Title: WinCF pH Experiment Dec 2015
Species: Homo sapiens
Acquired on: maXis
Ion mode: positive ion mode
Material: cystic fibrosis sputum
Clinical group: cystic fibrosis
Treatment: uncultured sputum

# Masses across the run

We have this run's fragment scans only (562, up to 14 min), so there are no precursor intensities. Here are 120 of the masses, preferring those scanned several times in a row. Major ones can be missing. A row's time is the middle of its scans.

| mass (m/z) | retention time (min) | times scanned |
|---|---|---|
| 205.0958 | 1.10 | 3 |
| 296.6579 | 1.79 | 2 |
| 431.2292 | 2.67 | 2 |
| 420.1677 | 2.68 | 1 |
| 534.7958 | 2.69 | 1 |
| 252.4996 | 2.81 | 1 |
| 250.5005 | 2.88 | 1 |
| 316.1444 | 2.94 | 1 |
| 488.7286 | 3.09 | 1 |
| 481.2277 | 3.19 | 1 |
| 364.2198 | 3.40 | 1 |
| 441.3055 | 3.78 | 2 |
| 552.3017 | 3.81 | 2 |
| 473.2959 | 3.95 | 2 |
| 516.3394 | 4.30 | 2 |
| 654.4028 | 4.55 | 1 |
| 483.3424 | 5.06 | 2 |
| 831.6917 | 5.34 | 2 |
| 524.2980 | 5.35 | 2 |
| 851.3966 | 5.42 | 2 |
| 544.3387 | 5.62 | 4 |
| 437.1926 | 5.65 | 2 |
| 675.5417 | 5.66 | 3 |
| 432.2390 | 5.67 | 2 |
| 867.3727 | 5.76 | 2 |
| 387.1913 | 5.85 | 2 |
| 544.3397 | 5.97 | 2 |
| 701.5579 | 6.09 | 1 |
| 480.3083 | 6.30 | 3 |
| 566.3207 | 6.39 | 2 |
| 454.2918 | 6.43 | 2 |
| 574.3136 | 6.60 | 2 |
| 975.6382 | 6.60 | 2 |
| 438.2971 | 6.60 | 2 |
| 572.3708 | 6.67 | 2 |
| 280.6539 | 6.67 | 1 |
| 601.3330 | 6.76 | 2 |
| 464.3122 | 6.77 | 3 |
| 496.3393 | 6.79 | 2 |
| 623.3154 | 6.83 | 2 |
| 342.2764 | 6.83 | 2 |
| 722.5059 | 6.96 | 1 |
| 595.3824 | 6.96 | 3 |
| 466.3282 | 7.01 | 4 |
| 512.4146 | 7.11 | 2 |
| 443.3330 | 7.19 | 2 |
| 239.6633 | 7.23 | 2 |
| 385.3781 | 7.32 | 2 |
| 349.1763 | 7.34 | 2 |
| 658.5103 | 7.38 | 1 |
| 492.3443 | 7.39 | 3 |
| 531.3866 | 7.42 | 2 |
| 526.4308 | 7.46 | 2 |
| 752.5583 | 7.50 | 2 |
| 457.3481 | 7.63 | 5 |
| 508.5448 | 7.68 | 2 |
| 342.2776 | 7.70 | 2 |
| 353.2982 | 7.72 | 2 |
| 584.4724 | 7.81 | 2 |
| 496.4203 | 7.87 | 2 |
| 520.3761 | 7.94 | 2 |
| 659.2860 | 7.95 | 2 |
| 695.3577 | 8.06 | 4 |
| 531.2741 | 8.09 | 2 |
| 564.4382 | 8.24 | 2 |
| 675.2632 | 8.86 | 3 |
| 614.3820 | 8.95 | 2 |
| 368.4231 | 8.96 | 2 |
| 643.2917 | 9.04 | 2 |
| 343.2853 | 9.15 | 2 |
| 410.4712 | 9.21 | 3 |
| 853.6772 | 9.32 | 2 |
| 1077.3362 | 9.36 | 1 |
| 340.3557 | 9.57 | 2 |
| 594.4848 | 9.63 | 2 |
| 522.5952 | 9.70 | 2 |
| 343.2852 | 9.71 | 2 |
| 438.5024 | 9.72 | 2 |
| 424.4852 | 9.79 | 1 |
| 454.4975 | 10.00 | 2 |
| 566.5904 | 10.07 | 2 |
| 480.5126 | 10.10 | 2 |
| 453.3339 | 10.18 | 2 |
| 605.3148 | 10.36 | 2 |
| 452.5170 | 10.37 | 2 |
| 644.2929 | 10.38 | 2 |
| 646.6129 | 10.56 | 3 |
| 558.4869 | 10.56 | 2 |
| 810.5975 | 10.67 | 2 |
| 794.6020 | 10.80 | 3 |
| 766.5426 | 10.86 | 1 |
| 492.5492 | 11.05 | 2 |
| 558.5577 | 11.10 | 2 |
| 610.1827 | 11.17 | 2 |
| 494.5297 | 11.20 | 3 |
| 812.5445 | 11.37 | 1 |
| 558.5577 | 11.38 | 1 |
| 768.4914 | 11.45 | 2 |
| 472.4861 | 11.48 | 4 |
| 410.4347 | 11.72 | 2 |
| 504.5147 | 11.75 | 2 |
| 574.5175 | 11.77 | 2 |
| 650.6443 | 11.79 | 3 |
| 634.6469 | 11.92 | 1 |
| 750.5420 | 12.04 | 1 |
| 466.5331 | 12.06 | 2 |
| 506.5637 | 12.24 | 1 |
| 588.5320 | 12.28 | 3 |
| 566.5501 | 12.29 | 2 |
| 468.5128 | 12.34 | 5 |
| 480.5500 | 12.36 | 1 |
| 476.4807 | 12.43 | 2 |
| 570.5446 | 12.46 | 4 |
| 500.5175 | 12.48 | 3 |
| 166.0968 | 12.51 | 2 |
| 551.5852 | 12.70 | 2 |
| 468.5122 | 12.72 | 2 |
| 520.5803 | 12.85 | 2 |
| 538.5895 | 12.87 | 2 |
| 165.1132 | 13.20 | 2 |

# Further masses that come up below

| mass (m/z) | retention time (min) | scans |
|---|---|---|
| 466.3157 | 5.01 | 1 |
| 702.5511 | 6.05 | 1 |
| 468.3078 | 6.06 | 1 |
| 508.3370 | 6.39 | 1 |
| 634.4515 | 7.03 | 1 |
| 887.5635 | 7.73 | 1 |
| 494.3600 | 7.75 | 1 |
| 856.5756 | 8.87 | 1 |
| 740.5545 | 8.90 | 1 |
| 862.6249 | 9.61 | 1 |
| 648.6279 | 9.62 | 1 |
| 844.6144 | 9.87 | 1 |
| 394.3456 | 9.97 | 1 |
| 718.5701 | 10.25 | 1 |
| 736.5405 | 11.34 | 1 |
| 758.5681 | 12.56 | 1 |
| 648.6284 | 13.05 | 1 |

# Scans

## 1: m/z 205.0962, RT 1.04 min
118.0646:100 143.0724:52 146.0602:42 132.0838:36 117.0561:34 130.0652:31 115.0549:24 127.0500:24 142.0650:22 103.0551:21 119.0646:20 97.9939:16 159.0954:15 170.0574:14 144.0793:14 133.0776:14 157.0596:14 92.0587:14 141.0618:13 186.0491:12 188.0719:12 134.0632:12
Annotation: Tentative: Tryptophan (C11H12N2O2, [M+H]+), O=C(O)C(N)Cc1c[nH]c2ccccc12, or a close isomer. (Organoheterocyclic compounds > Indoles and derivatives).
Annotated peaks:
- m/z 115.0549 C9H7+ (loss of C2H6N2O2)
- m/z 117.0561 C8H7N+•
- m/z 118.0646 C8H8N+ (loss of C3H5NO2)
- m/z 127.0500 C5H7N2O2+ (loss of C6H6)
- m/z 130.0652 C9H8N+ (loss of C2H5NO2)
- m/z 142.0650 C10H8N+ (loss of CH5NO2)
- m/z 143.0724 C10H9N+•
- m/z 144.0793 C10H10N+ (loss of CH3NO2)
- m/z 146.0602 C9H8NO+ (loss of C2H5NO)

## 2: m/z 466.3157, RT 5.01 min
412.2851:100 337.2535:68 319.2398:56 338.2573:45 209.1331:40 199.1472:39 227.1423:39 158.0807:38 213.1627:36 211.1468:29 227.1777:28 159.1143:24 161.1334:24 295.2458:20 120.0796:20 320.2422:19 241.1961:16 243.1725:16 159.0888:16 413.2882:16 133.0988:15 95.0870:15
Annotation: Likely glycocholic acid, CC(CCC(=O)NCC(=O)O)C1CCC2C3C(O)CC4CC(O)CCC4(C)C3CC(O)C12C (C26H43NO6, [M+H]+). Likely class: Steroids and steroid derivatives.
Annotated peaks:
- m/z 120.0796 C8H10N+
- m/z 158.0807 C7H12NO3+
- m/z 199.1472 C15H19+
- m/z 209.1331 C16H17+
- m/z 211.1468 C16H19+
- m/z 213.1627 C16H21+
- m/z 227.1423 C16H19O+
- m/z 227.1777 C17H23+
- m/z 243.1725 C17H23O+
- m/z 319.2398 C24H31+
- m/z 337.2535 C24H33O+
- m/z 338.2573 C24H34O+•
- m/z 412.2851 C26H38NO3+ (loss of 3 H2O)
Structure candidates for C26H43NO6 [M+H]+, most likely first:
- 77% glycocholic acid, CC(CCC(=O)NCC(=O)O)C1CCC2C3C(O)CC4CC(O)CCC4(C)C3CC(O)C12C
- 8% CC(CCC(=O)NCC(=O)O)C1CCC2C3(O)CCC4CC(O)CCC4(C)C3CC(O)C12C
- 15% other

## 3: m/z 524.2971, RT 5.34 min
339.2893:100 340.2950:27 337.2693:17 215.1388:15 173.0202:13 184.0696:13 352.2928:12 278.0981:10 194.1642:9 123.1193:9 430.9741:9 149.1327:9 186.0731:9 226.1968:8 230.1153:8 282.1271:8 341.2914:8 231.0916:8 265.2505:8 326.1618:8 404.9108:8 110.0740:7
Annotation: Probably LPS 18:1, C24H46NO9P, as [M+H]+.
Annotated peaks:
- m/z 149.1327 C11H17+
- m/z 173.0202 C3H10O6P+
- m/z 265.2505 C18H33O+
- m/z 278.0981 C7H21NO8P+
- m/z 339.2893 C21H39O3+

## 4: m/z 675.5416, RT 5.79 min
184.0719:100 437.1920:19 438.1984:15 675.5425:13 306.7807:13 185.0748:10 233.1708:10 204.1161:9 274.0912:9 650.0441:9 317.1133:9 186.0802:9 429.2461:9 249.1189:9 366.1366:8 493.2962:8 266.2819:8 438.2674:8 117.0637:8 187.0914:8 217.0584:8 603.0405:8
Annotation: sphingomyelin; SM 32:1;O2; C37H75N2O6P; [M+H]+. Only the total of carbons and double bonds is known.
Annotated peaks:
- m/z 266.2819 C18H36N+
- m/z 675.5425 C37H76N2O6P+ (precursor)

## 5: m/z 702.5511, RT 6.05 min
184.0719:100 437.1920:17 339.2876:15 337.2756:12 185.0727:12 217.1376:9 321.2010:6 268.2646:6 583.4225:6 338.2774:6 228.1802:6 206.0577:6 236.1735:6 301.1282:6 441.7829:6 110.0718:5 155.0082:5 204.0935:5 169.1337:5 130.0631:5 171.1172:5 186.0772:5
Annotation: Probably SM 33:3;O2, C38H73N2O6P, as [M+NH4]+.
Annotated peaks:
- m/z 169.1337 C9H17N2O+
- m/z 171.1172 C13H15+
- m/z 206.0577 C7H13NO4P+
- m/z 236.1735 C13H22N3O+
- m/z 301.1282 C13H22N2O4P+
- m/z 338.2774 C19H36N3O2+
- m/z 339.2876 C21H39O3+

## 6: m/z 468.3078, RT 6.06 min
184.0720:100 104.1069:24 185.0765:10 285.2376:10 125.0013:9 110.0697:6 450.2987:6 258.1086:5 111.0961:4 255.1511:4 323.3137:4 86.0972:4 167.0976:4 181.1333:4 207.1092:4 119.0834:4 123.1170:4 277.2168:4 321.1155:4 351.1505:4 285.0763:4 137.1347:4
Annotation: lysophosphatidylcholine; LPC 14:0; C22H46NO7P; [M+H]+. Branching and the place of the chain on the backbone are not determined.
Annotated peaks:
- m/z 86.0972 C5H12N+
- m/z 104.1069 C5H14NO+
- m/z 258.1086 C8H21NO6P+
- m/z 450.2987 C22H45NO6P+ (loss of H2O)

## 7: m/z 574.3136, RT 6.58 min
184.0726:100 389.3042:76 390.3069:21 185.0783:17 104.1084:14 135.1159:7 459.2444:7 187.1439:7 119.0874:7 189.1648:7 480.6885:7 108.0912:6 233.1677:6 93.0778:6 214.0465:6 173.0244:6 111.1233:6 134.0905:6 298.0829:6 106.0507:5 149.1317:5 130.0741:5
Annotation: Tentatively the lipid LPS 22:4 (C28H48NO9P, [M+H]+). The call may need more than this one scan.
Annotated peaks:
- m/z 135.1159 C10H15+
- m/z 149.1317 C11H17+
- m/z 214.0465 C5H13NO6P+
- m/z 298.0829 C13H17NO5P+
- m/z 389.3042 C25H41O3+

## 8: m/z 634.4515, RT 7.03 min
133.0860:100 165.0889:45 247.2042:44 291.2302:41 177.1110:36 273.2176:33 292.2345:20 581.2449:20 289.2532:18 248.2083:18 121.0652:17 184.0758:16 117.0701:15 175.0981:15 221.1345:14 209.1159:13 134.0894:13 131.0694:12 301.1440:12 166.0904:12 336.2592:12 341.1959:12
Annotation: Tentatively Nonoxynol-9, CCCCCCCCCc1ccc(OCCOCCOCCOCCOCCOCCOCCOCCOCCO)cc1 (C33H60O10, [M+NH4]+).
Annotated peaks:
- m/z 117.0701 C9H9+
- m/z 121.0652 C8H9O+
- m/z 131.0694 C6H11O3+
- m/z 133.0860 C6H13O3+
- m/z 175.0981 C11H13NO+•
- m/z 177.1110 C8H17O4+
- m/z 209.1159 C12H17O3+
- m/z 247.2042 C17H27O+
- m/z 289.2532 C20H33O+
- m/z 291.2302 C19H31O2+
- m/z 301.1440 C18H21O4+
- m/z 341.1959 C18H29O6+
Structure candidates for C33H60O10 [M+NH4]+, most likely first:
- 61% Nonoxynol-9, CCCCCCCCCc1ccc(OCCOCCOCCOCCOCCOCCOCCOCCOCCO)cc1
- 39% other

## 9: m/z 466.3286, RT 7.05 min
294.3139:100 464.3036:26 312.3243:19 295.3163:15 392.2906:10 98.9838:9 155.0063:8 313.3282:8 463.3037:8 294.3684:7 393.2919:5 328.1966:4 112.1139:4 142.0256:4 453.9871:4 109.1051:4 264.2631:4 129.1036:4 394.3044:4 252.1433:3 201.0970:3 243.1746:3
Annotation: Probably LPE O-18:1, C23H48NO6P, as [M+H]+.
Annotated peaks:
- m/z 98.9838 H4O4P+
- m/z 142.0256 C2H9NO4P+
- m/z 294.3139 C20H40N+
- m/z 312.3243 C20H42NO+
- m/z 392.2906 C20H43NO4P+ (loss of C3H6O2)

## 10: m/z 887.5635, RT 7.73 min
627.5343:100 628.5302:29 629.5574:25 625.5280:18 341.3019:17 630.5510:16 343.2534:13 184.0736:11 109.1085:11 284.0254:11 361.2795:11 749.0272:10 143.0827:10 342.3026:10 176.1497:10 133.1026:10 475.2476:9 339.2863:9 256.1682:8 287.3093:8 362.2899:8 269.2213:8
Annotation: Tentatively the lipid PI 38:4 (C47H83O13P, [M+H]+).
Annotated peaks:
- m/z 339.2863 C21H39O3+
- m/z 341.3019 C21H41O3+
- m/z 475.2476 C30H35O5+
- m/z 627.5343 C41H71O4+
- m/z 629.5574 C38H78O4P+

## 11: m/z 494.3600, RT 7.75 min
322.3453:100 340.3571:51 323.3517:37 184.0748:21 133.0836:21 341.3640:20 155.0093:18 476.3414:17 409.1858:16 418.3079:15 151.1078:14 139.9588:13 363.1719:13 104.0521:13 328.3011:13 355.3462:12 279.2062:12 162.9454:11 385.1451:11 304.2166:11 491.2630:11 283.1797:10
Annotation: Tentatively the lipid LPE O-20:1 (C25H52NO6P, [M+H]+). This scan alone may not settle the call.
Annotated peaks:
- m/z 155.0093 C3H8O5P+
- m/z 279.2062 C14H32O3P+
- m/z 322.3453 C22H44N+
- m/z 340.3571 C22H46NO+
- m/z 418.3079 C22H45NO4P+ (loss of C3H8O2)

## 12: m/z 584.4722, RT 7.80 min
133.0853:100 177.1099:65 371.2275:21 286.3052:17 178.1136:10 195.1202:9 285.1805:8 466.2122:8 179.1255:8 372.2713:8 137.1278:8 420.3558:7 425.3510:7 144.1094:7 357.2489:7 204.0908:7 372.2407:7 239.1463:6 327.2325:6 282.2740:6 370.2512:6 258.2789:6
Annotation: Tentatively CCCCCCCCCCCCCCOCCOCCOCCOCCOCCOCCOCCOCCO or a related isomer (C30H62O9, [M+NH4]+).
Annotated peaks:
- m/z 133.0853 C6H13O3+
- m/z 239.1463 C10H23O6+
- m/z 258.2789 C16H36NO+
- m/z 371.2275 C16H35O9+

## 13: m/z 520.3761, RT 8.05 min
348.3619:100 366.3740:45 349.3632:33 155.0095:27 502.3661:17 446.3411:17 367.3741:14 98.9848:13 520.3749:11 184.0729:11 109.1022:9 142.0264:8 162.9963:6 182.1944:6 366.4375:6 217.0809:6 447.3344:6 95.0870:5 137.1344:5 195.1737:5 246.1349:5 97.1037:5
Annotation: Probably LPE O-22:2, C27H54NO6P, as [M+H]+.
Annotated peaks:
- m/z 98.9848 H4O4P+
- m/z 142.0264 C2H9NO4P+
- m/z 155.0095 C3H8O5P+
- m/z 195.1737 C13H23O+
- m/z 348.3619 C24H46N+
- m/z 366.3740 C24H48NO+
- m/z 502.3661 C27H53NO5P+ (loss of H2O)
- m/z 520.3749 C27H55NO6P+ (precursor)

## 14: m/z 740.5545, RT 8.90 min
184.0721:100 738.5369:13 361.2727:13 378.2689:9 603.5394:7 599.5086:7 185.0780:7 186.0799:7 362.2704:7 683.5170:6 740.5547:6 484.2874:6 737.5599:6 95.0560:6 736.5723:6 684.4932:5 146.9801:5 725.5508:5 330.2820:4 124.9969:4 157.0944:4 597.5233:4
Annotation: Probably PC O-34:4, C42H78NO7P, as [M+H]+.
Annotated peaks:
- m/z 361.2727 C23H37O3+
- m/z 684.4932 C38H71NO7P+ (loss of C4H8)
- m/z 740.5547 C42H79NO7P+ (precursor)

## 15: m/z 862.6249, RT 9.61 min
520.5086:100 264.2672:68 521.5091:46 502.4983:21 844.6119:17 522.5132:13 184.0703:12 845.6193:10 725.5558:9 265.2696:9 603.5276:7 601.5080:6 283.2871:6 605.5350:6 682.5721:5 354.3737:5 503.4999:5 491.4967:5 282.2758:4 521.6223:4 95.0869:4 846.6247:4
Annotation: [M+H]+ of C46H87NO13. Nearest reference: Hex2Cer 18:1;O2/16:0; the fit is partial. Belongs to dihexosylceramide.
Annotated peaks:
- m/z 264.2672 C18H34N+
- m/z 502.4983 C34H64NO+
- m/z 520.5086 C34H66NO2+
- m/z 844.6119 C46H86NO12+ (loss of H2O)
- m/z 845.6193 C46H87NO12+•

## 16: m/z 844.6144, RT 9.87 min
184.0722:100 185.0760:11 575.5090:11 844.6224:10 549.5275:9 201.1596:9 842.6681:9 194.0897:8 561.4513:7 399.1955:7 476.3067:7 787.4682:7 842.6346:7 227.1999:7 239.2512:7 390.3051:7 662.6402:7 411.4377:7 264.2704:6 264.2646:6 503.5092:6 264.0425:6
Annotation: ether phosphatidylcholine; PC O-42:8; C50H86NO7P; [M+H]+.
Annotated peaks:
- m/z 227.1999 C14H27O2+
- m/z 399.1955 C27H27O3+
- m/z 844.6224 C50H87NO7P+ (precursor)

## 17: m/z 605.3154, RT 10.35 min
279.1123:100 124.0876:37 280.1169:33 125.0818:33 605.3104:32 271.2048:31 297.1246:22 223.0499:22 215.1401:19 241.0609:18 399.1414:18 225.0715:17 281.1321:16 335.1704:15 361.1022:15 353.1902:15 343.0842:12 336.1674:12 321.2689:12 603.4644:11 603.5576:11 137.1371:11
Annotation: Likely Bis (2,4-di-tert-butylphenyl) pentaerythritol diphosphite, CC(C)(C)c1ccc(OP2OCC3(CO2)COP(Oc2ccc(C(C)(C)C)cc2C(C)(C)C)OC3)c(C(C)(C)C)c1 (C33H50O6P2, [M+H]+).

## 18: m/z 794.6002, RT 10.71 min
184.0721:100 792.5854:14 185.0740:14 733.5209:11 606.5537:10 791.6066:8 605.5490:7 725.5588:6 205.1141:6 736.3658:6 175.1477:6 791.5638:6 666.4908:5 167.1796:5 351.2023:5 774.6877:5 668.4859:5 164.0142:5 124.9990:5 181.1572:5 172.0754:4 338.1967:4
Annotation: ether phosphatidylcholine; PC O-38:5; C46H84NO7P; [M+H]+.
Annotated peaks:
- m/z 124.9990 C2H6O4P+
- m/z 167.1796 C12H23+
- m/z 172.0754 C11H10NO+
- m/z 175.1477 C13H19+
- m/z 181.1572 C12H21O+
- m/z 605.5490 C39H73O4+
- m/z 606.5537 C35H77NO4P+

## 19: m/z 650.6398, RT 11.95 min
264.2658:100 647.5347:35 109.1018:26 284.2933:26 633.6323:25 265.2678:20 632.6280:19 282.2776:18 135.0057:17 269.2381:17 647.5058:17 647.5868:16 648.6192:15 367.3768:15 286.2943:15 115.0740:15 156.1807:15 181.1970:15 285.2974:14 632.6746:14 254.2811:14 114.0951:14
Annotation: Level 3: Cer 18:1;O2/24:0 | C42H83NO3 | [M+H]+.
Annotated peaks:
- m/z 109.1018 C8H13+
- m/z 115.0740 C6H11O2+
- m/z 264.2658 C18H34N+
- m/z 282.2776 C18H36NO+
- m/z 284.2933 C18H38NO+
- m/z 632.6280 C42H82NO2+ (loss of H2O)

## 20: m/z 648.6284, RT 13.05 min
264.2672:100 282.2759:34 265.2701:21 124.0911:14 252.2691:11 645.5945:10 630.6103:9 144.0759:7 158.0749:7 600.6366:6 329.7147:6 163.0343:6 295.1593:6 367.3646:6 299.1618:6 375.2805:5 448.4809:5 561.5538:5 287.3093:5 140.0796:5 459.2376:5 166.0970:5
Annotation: Lipid: Cer 18:1;O2/24:1 (C42H81NO3, [M+H]+). Double-bond positions are not determined.
Annotated peaks:
- m/z 252.2691 C17H34N+
- m/z 264.2672 C18H34N+

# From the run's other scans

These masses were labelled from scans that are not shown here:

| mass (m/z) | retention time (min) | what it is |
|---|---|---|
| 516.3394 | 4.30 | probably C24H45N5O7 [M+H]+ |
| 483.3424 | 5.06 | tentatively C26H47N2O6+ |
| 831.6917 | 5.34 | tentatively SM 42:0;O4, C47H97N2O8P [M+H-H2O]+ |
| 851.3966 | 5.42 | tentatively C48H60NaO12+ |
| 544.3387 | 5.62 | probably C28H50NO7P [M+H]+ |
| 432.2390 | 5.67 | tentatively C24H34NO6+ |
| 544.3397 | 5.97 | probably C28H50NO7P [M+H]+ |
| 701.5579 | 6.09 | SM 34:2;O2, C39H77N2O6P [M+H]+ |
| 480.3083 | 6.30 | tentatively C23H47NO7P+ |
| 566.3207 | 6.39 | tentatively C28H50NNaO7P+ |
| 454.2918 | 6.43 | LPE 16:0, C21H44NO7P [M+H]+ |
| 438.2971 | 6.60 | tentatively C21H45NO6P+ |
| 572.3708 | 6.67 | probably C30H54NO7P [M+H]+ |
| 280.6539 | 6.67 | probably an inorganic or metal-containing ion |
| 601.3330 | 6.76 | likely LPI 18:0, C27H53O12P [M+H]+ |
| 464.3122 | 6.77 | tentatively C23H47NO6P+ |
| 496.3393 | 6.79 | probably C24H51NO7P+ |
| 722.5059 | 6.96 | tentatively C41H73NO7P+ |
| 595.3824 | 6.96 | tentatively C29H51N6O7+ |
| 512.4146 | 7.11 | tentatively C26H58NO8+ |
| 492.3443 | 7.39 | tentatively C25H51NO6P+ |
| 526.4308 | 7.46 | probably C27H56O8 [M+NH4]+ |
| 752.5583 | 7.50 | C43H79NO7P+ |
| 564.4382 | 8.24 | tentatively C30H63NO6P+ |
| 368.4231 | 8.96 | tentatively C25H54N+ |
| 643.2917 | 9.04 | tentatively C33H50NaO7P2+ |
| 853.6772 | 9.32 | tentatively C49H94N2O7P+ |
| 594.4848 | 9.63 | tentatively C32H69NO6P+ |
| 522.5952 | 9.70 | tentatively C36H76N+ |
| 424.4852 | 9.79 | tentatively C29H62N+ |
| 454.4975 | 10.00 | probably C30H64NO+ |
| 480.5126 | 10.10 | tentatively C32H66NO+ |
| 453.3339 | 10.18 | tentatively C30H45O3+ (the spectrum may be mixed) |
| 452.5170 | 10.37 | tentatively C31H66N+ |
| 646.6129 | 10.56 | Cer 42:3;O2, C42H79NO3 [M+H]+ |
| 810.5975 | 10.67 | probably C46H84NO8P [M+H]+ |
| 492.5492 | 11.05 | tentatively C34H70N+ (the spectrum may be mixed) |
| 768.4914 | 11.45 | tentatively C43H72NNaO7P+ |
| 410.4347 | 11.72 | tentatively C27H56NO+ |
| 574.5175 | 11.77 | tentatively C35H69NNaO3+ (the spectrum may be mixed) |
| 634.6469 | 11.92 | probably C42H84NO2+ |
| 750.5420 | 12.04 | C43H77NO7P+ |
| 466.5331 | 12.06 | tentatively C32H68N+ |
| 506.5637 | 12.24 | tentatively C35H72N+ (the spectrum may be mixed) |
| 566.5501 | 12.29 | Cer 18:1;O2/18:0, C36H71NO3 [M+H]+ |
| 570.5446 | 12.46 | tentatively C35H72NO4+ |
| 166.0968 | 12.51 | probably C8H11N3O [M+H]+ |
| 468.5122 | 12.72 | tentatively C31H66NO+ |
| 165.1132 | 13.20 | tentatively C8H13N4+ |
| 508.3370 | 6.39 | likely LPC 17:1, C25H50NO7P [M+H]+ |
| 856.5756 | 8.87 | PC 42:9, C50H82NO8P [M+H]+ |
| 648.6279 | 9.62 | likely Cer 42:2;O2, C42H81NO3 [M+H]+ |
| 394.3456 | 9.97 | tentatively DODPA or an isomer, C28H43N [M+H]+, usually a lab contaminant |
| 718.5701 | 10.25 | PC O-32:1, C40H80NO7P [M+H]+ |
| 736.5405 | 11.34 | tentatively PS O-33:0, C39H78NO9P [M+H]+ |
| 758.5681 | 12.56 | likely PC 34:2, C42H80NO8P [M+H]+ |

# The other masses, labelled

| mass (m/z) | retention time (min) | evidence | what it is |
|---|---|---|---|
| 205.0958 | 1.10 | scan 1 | tentatively Tryptophan or an isomer, C11H12N2O2 [M+H]+ |
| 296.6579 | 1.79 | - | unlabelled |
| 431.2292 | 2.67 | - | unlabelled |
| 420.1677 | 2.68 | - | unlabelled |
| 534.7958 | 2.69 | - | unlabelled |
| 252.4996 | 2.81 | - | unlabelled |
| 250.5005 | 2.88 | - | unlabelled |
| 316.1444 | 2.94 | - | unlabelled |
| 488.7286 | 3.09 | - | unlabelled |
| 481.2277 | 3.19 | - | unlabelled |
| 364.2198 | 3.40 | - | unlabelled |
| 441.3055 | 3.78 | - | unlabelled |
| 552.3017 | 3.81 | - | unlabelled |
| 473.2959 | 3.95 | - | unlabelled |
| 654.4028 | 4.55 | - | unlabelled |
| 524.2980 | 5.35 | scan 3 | likely LPS 18:1, C24H46NO9P [M+H]+ |
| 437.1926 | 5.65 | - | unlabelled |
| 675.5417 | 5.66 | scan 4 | SM 32:1;O2, C37H75N2O6P [M+H]+ |
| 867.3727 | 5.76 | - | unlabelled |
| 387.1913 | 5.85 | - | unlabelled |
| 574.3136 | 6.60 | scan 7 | tentatively LPS 22:4, C28H48NO9P [M+H]+ |
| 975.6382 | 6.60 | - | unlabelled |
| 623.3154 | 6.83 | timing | probably [M+Na]+ of the molecule that gives 601.3330 (likely LPI 18:0) |
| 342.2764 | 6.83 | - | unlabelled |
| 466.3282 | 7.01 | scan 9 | likely LPE O-18:1, C23H48NO6P [M+H]+ |
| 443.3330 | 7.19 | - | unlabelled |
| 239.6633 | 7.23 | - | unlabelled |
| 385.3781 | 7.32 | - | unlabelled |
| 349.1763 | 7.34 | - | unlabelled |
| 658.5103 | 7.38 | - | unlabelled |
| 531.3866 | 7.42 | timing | probably [M+Na]+ of the molecule that gives 526.4308 (C27H56O8) |
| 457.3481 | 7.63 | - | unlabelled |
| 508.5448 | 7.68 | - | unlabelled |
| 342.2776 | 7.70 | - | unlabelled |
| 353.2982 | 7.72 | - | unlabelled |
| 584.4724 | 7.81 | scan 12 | tentatively CCCCCCCCCCCCCCOCCOCCOCCOCCOCCOCCOCCOCCO or an isomer, C30H62O9 [M+NH4]+, usually a lab contaminant |
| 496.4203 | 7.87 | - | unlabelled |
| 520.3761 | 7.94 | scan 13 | likely LPE O-22:2, C27H54NO6P [M+H]+ |
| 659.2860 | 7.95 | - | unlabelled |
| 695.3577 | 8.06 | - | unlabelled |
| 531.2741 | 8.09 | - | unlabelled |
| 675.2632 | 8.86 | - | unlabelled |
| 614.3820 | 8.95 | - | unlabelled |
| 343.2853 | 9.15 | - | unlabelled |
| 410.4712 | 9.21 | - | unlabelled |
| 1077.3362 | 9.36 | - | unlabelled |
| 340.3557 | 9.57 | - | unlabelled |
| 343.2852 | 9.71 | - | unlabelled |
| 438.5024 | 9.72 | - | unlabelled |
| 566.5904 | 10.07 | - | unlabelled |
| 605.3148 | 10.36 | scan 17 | likely Bis (2,4-di-tert-butylphenyl) pentaerythritol diphosphite, C33H50O6P2 [M+H]+, usually a lab contaminant |
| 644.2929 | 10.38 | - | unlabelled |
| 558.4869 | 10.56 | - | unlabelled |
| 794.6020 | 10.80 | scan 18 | PC O-38:5, C46H84NO7P [M+H]+ |
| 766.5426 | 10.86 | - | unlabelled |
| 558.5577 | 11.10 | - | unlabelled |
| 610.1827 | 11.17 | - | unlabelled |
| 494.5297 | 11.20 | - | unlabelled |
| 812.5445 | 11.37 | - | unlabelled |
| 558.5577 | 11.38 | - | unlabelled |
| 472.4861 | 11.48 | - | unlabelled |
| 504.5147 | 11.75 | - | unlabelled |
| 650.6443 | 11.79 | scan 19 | Cer 18:1;O2/24:0, C42H83NO3 [M+H]+ |
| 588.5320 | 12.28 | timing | probably [M+Na]+ of the molecule that gives 566.5501 (Cer 18:1;O2/18:0) |
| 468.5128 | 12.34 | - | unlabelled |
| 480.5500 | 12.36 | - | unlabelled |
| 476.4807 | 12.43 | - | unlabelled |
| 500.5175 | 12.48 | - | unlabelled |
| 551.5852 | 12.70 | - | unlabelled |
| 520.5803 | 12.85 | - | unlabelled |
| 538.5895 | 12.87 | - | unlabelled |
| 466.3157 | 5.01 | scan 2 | likely glycocholic acid, C26H43NO6 [M+H]+ |
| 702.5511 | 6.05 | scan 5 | likely SM 33:3;O2, C38H73N2O6P [M+NH4]+ |
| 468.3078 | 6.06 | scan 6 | LPC 14:0, C22H46NO7P [M+H]+ |
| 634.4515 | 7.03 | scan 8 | tentatively Nonoxynol-9, C33H60O10 [M+NH4]+, usually a lab contaminant |
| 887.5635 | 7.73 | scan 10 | tentatively PI 38:4, C47H83O13P [M+H]+ |
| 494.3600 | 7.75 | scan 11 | tentatively LPE O-20:1, C25H52NO6P [M+H]+ |
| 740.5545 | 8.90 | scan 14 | likely PC O-34:4, C42H78NO7P [M+H]+ |
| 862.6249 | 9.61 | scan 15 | tentatively Hex2Cer 18:1;O2/16:0 or an isomer, C46H87NO13 [M+H]+ |
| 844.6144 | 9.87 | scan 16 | PC O-42:8, C50H86NO7P [M+H]+ |
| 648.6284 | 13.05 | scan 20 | Cer 18:1;O2/24:1, C42H81NO3 [M+H]+ |

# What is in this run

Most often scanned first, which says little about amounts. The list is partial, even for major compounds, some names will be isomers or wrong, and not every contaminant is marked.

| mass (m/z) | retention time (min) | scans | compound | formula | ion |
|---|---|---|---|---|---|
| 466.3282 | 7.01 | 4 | likely LPE O-18:1 | C23H48NO6P | [M+H]+ |
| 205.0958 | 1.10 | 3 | tentatively Tryptophan or an isomer | C11H12N2O2 | [M+H]+ |
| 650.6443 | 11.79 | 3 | Cer 18:1;O2/24:0 | C42H83NO3 | [M+H]+ |
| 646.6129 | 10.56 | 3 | Cer 42:3;O2 | C42H79NO3 | [M+H]+ |
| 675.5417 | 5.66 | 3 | SM 32:1;O2 | C37H75N2O6P | [M+H]+ |
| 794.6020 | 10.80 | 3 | PC O-38:5 | C46H84NO7P | [M+H]+ |
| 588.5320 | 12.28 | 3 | Cer 18:1;O2/18:0 | C36H71NO3 | probably [M+Na]+ |
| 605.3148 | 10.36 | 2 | likely Bis (2,4-di-tert-butylphenyl) pentaerythritol diphosphite, usually a lab contaminant | C33H50O6P2 | [M+H]+ |
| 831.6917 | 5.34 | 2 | tentatively SM 42:0;O4 | C47H97N2O8P | [M+H-H2O]+ |
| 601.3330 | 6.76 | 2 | likely LPI 18:0 | C27H53O12P | [M+H]+ |
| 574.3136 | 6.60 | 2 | tentatively LPS 22:4 | C28H48NO9P | [M+H]+ |
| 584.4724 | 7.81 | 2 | tentatively CCCCCCCCCCCCCCOCCOCCOCCOCCOCCOCCOCCOCCO or an isomer, usually a lab contaminant | C30H62O9 | [M+NH4]+ |
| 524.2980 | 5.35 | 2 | likely LPS 18:1 | C24H46NO9P | [M+H]+ |
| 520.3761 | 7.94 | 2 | likely LPE O-22:2 | C27H54NO6P | [M+H]+ |
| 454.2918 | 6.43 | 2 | LPE 16:0 | C21H44NO7P | [M+H]+ |
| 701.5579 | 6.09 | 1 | SM 34:2;O2 | C39H77N2O6P | [M+H]+ |
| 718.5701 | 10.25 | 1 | PC O-32:1 | C40H80NO7P | [M+H]+ |
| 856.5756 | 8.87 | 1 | PC 42:9 | C50H82NO8P | [M+H]+ |
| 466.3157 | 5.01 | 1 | likely glycocholic acid | C26H43NO6 | [M+H]+ |
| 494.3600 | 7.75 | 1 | tentatively LPE O-20:1 | C25H52NO6P | [M+H]+ |
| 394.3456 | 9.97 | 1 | tentatively DODPA or an isomer, usually a lab contaminant | C28H43N | [M+H]+ |
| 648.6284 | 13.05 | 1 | Cer 18:1;O2/24:1 | C42H81NO3 | [M+H]+ |
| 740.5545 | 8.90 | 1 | likely PC O-34:4 | C42H78NO7P | [M+H]+ |
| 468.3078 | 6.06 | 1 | LPC 14:0 | C22H46NO7P | [M+H]+ |
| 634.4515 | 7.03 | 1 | tentatively Nonoxynol-9, usually a lab contaminant | C33H60O10 | [M+NH4]+ |
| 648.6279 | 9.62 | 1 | likely Cer 42:2;O2 | C42H81NO3 | [M+H]+ |
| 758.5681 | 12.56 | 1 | likely PC 34:2 | C42H80NO8P | [M+H]+ |
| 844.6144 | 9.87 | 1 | PC O-42:8 | C50H86NO7P | [M+H]+ |
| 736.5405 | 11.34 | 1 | tentatively PS O-33:0 | C39H78NO9P | [M+H]+ |
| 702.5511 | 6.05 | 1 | likely SM 33:3;O2 | C38H73N2O6P | [M+NH4]+ |
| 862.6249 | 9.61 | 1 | tentatively Hex2Cer 18:1;O2/16:0 or an isomer | C46H87NO13 | [M+H]+ |
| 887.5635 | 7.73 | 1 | tentatively PI 38:4 | C47H83O13P | [M+H]+ |
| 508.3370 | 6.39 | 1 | likely LPC 17:1 | C25H50NO7P | [M+H]+ |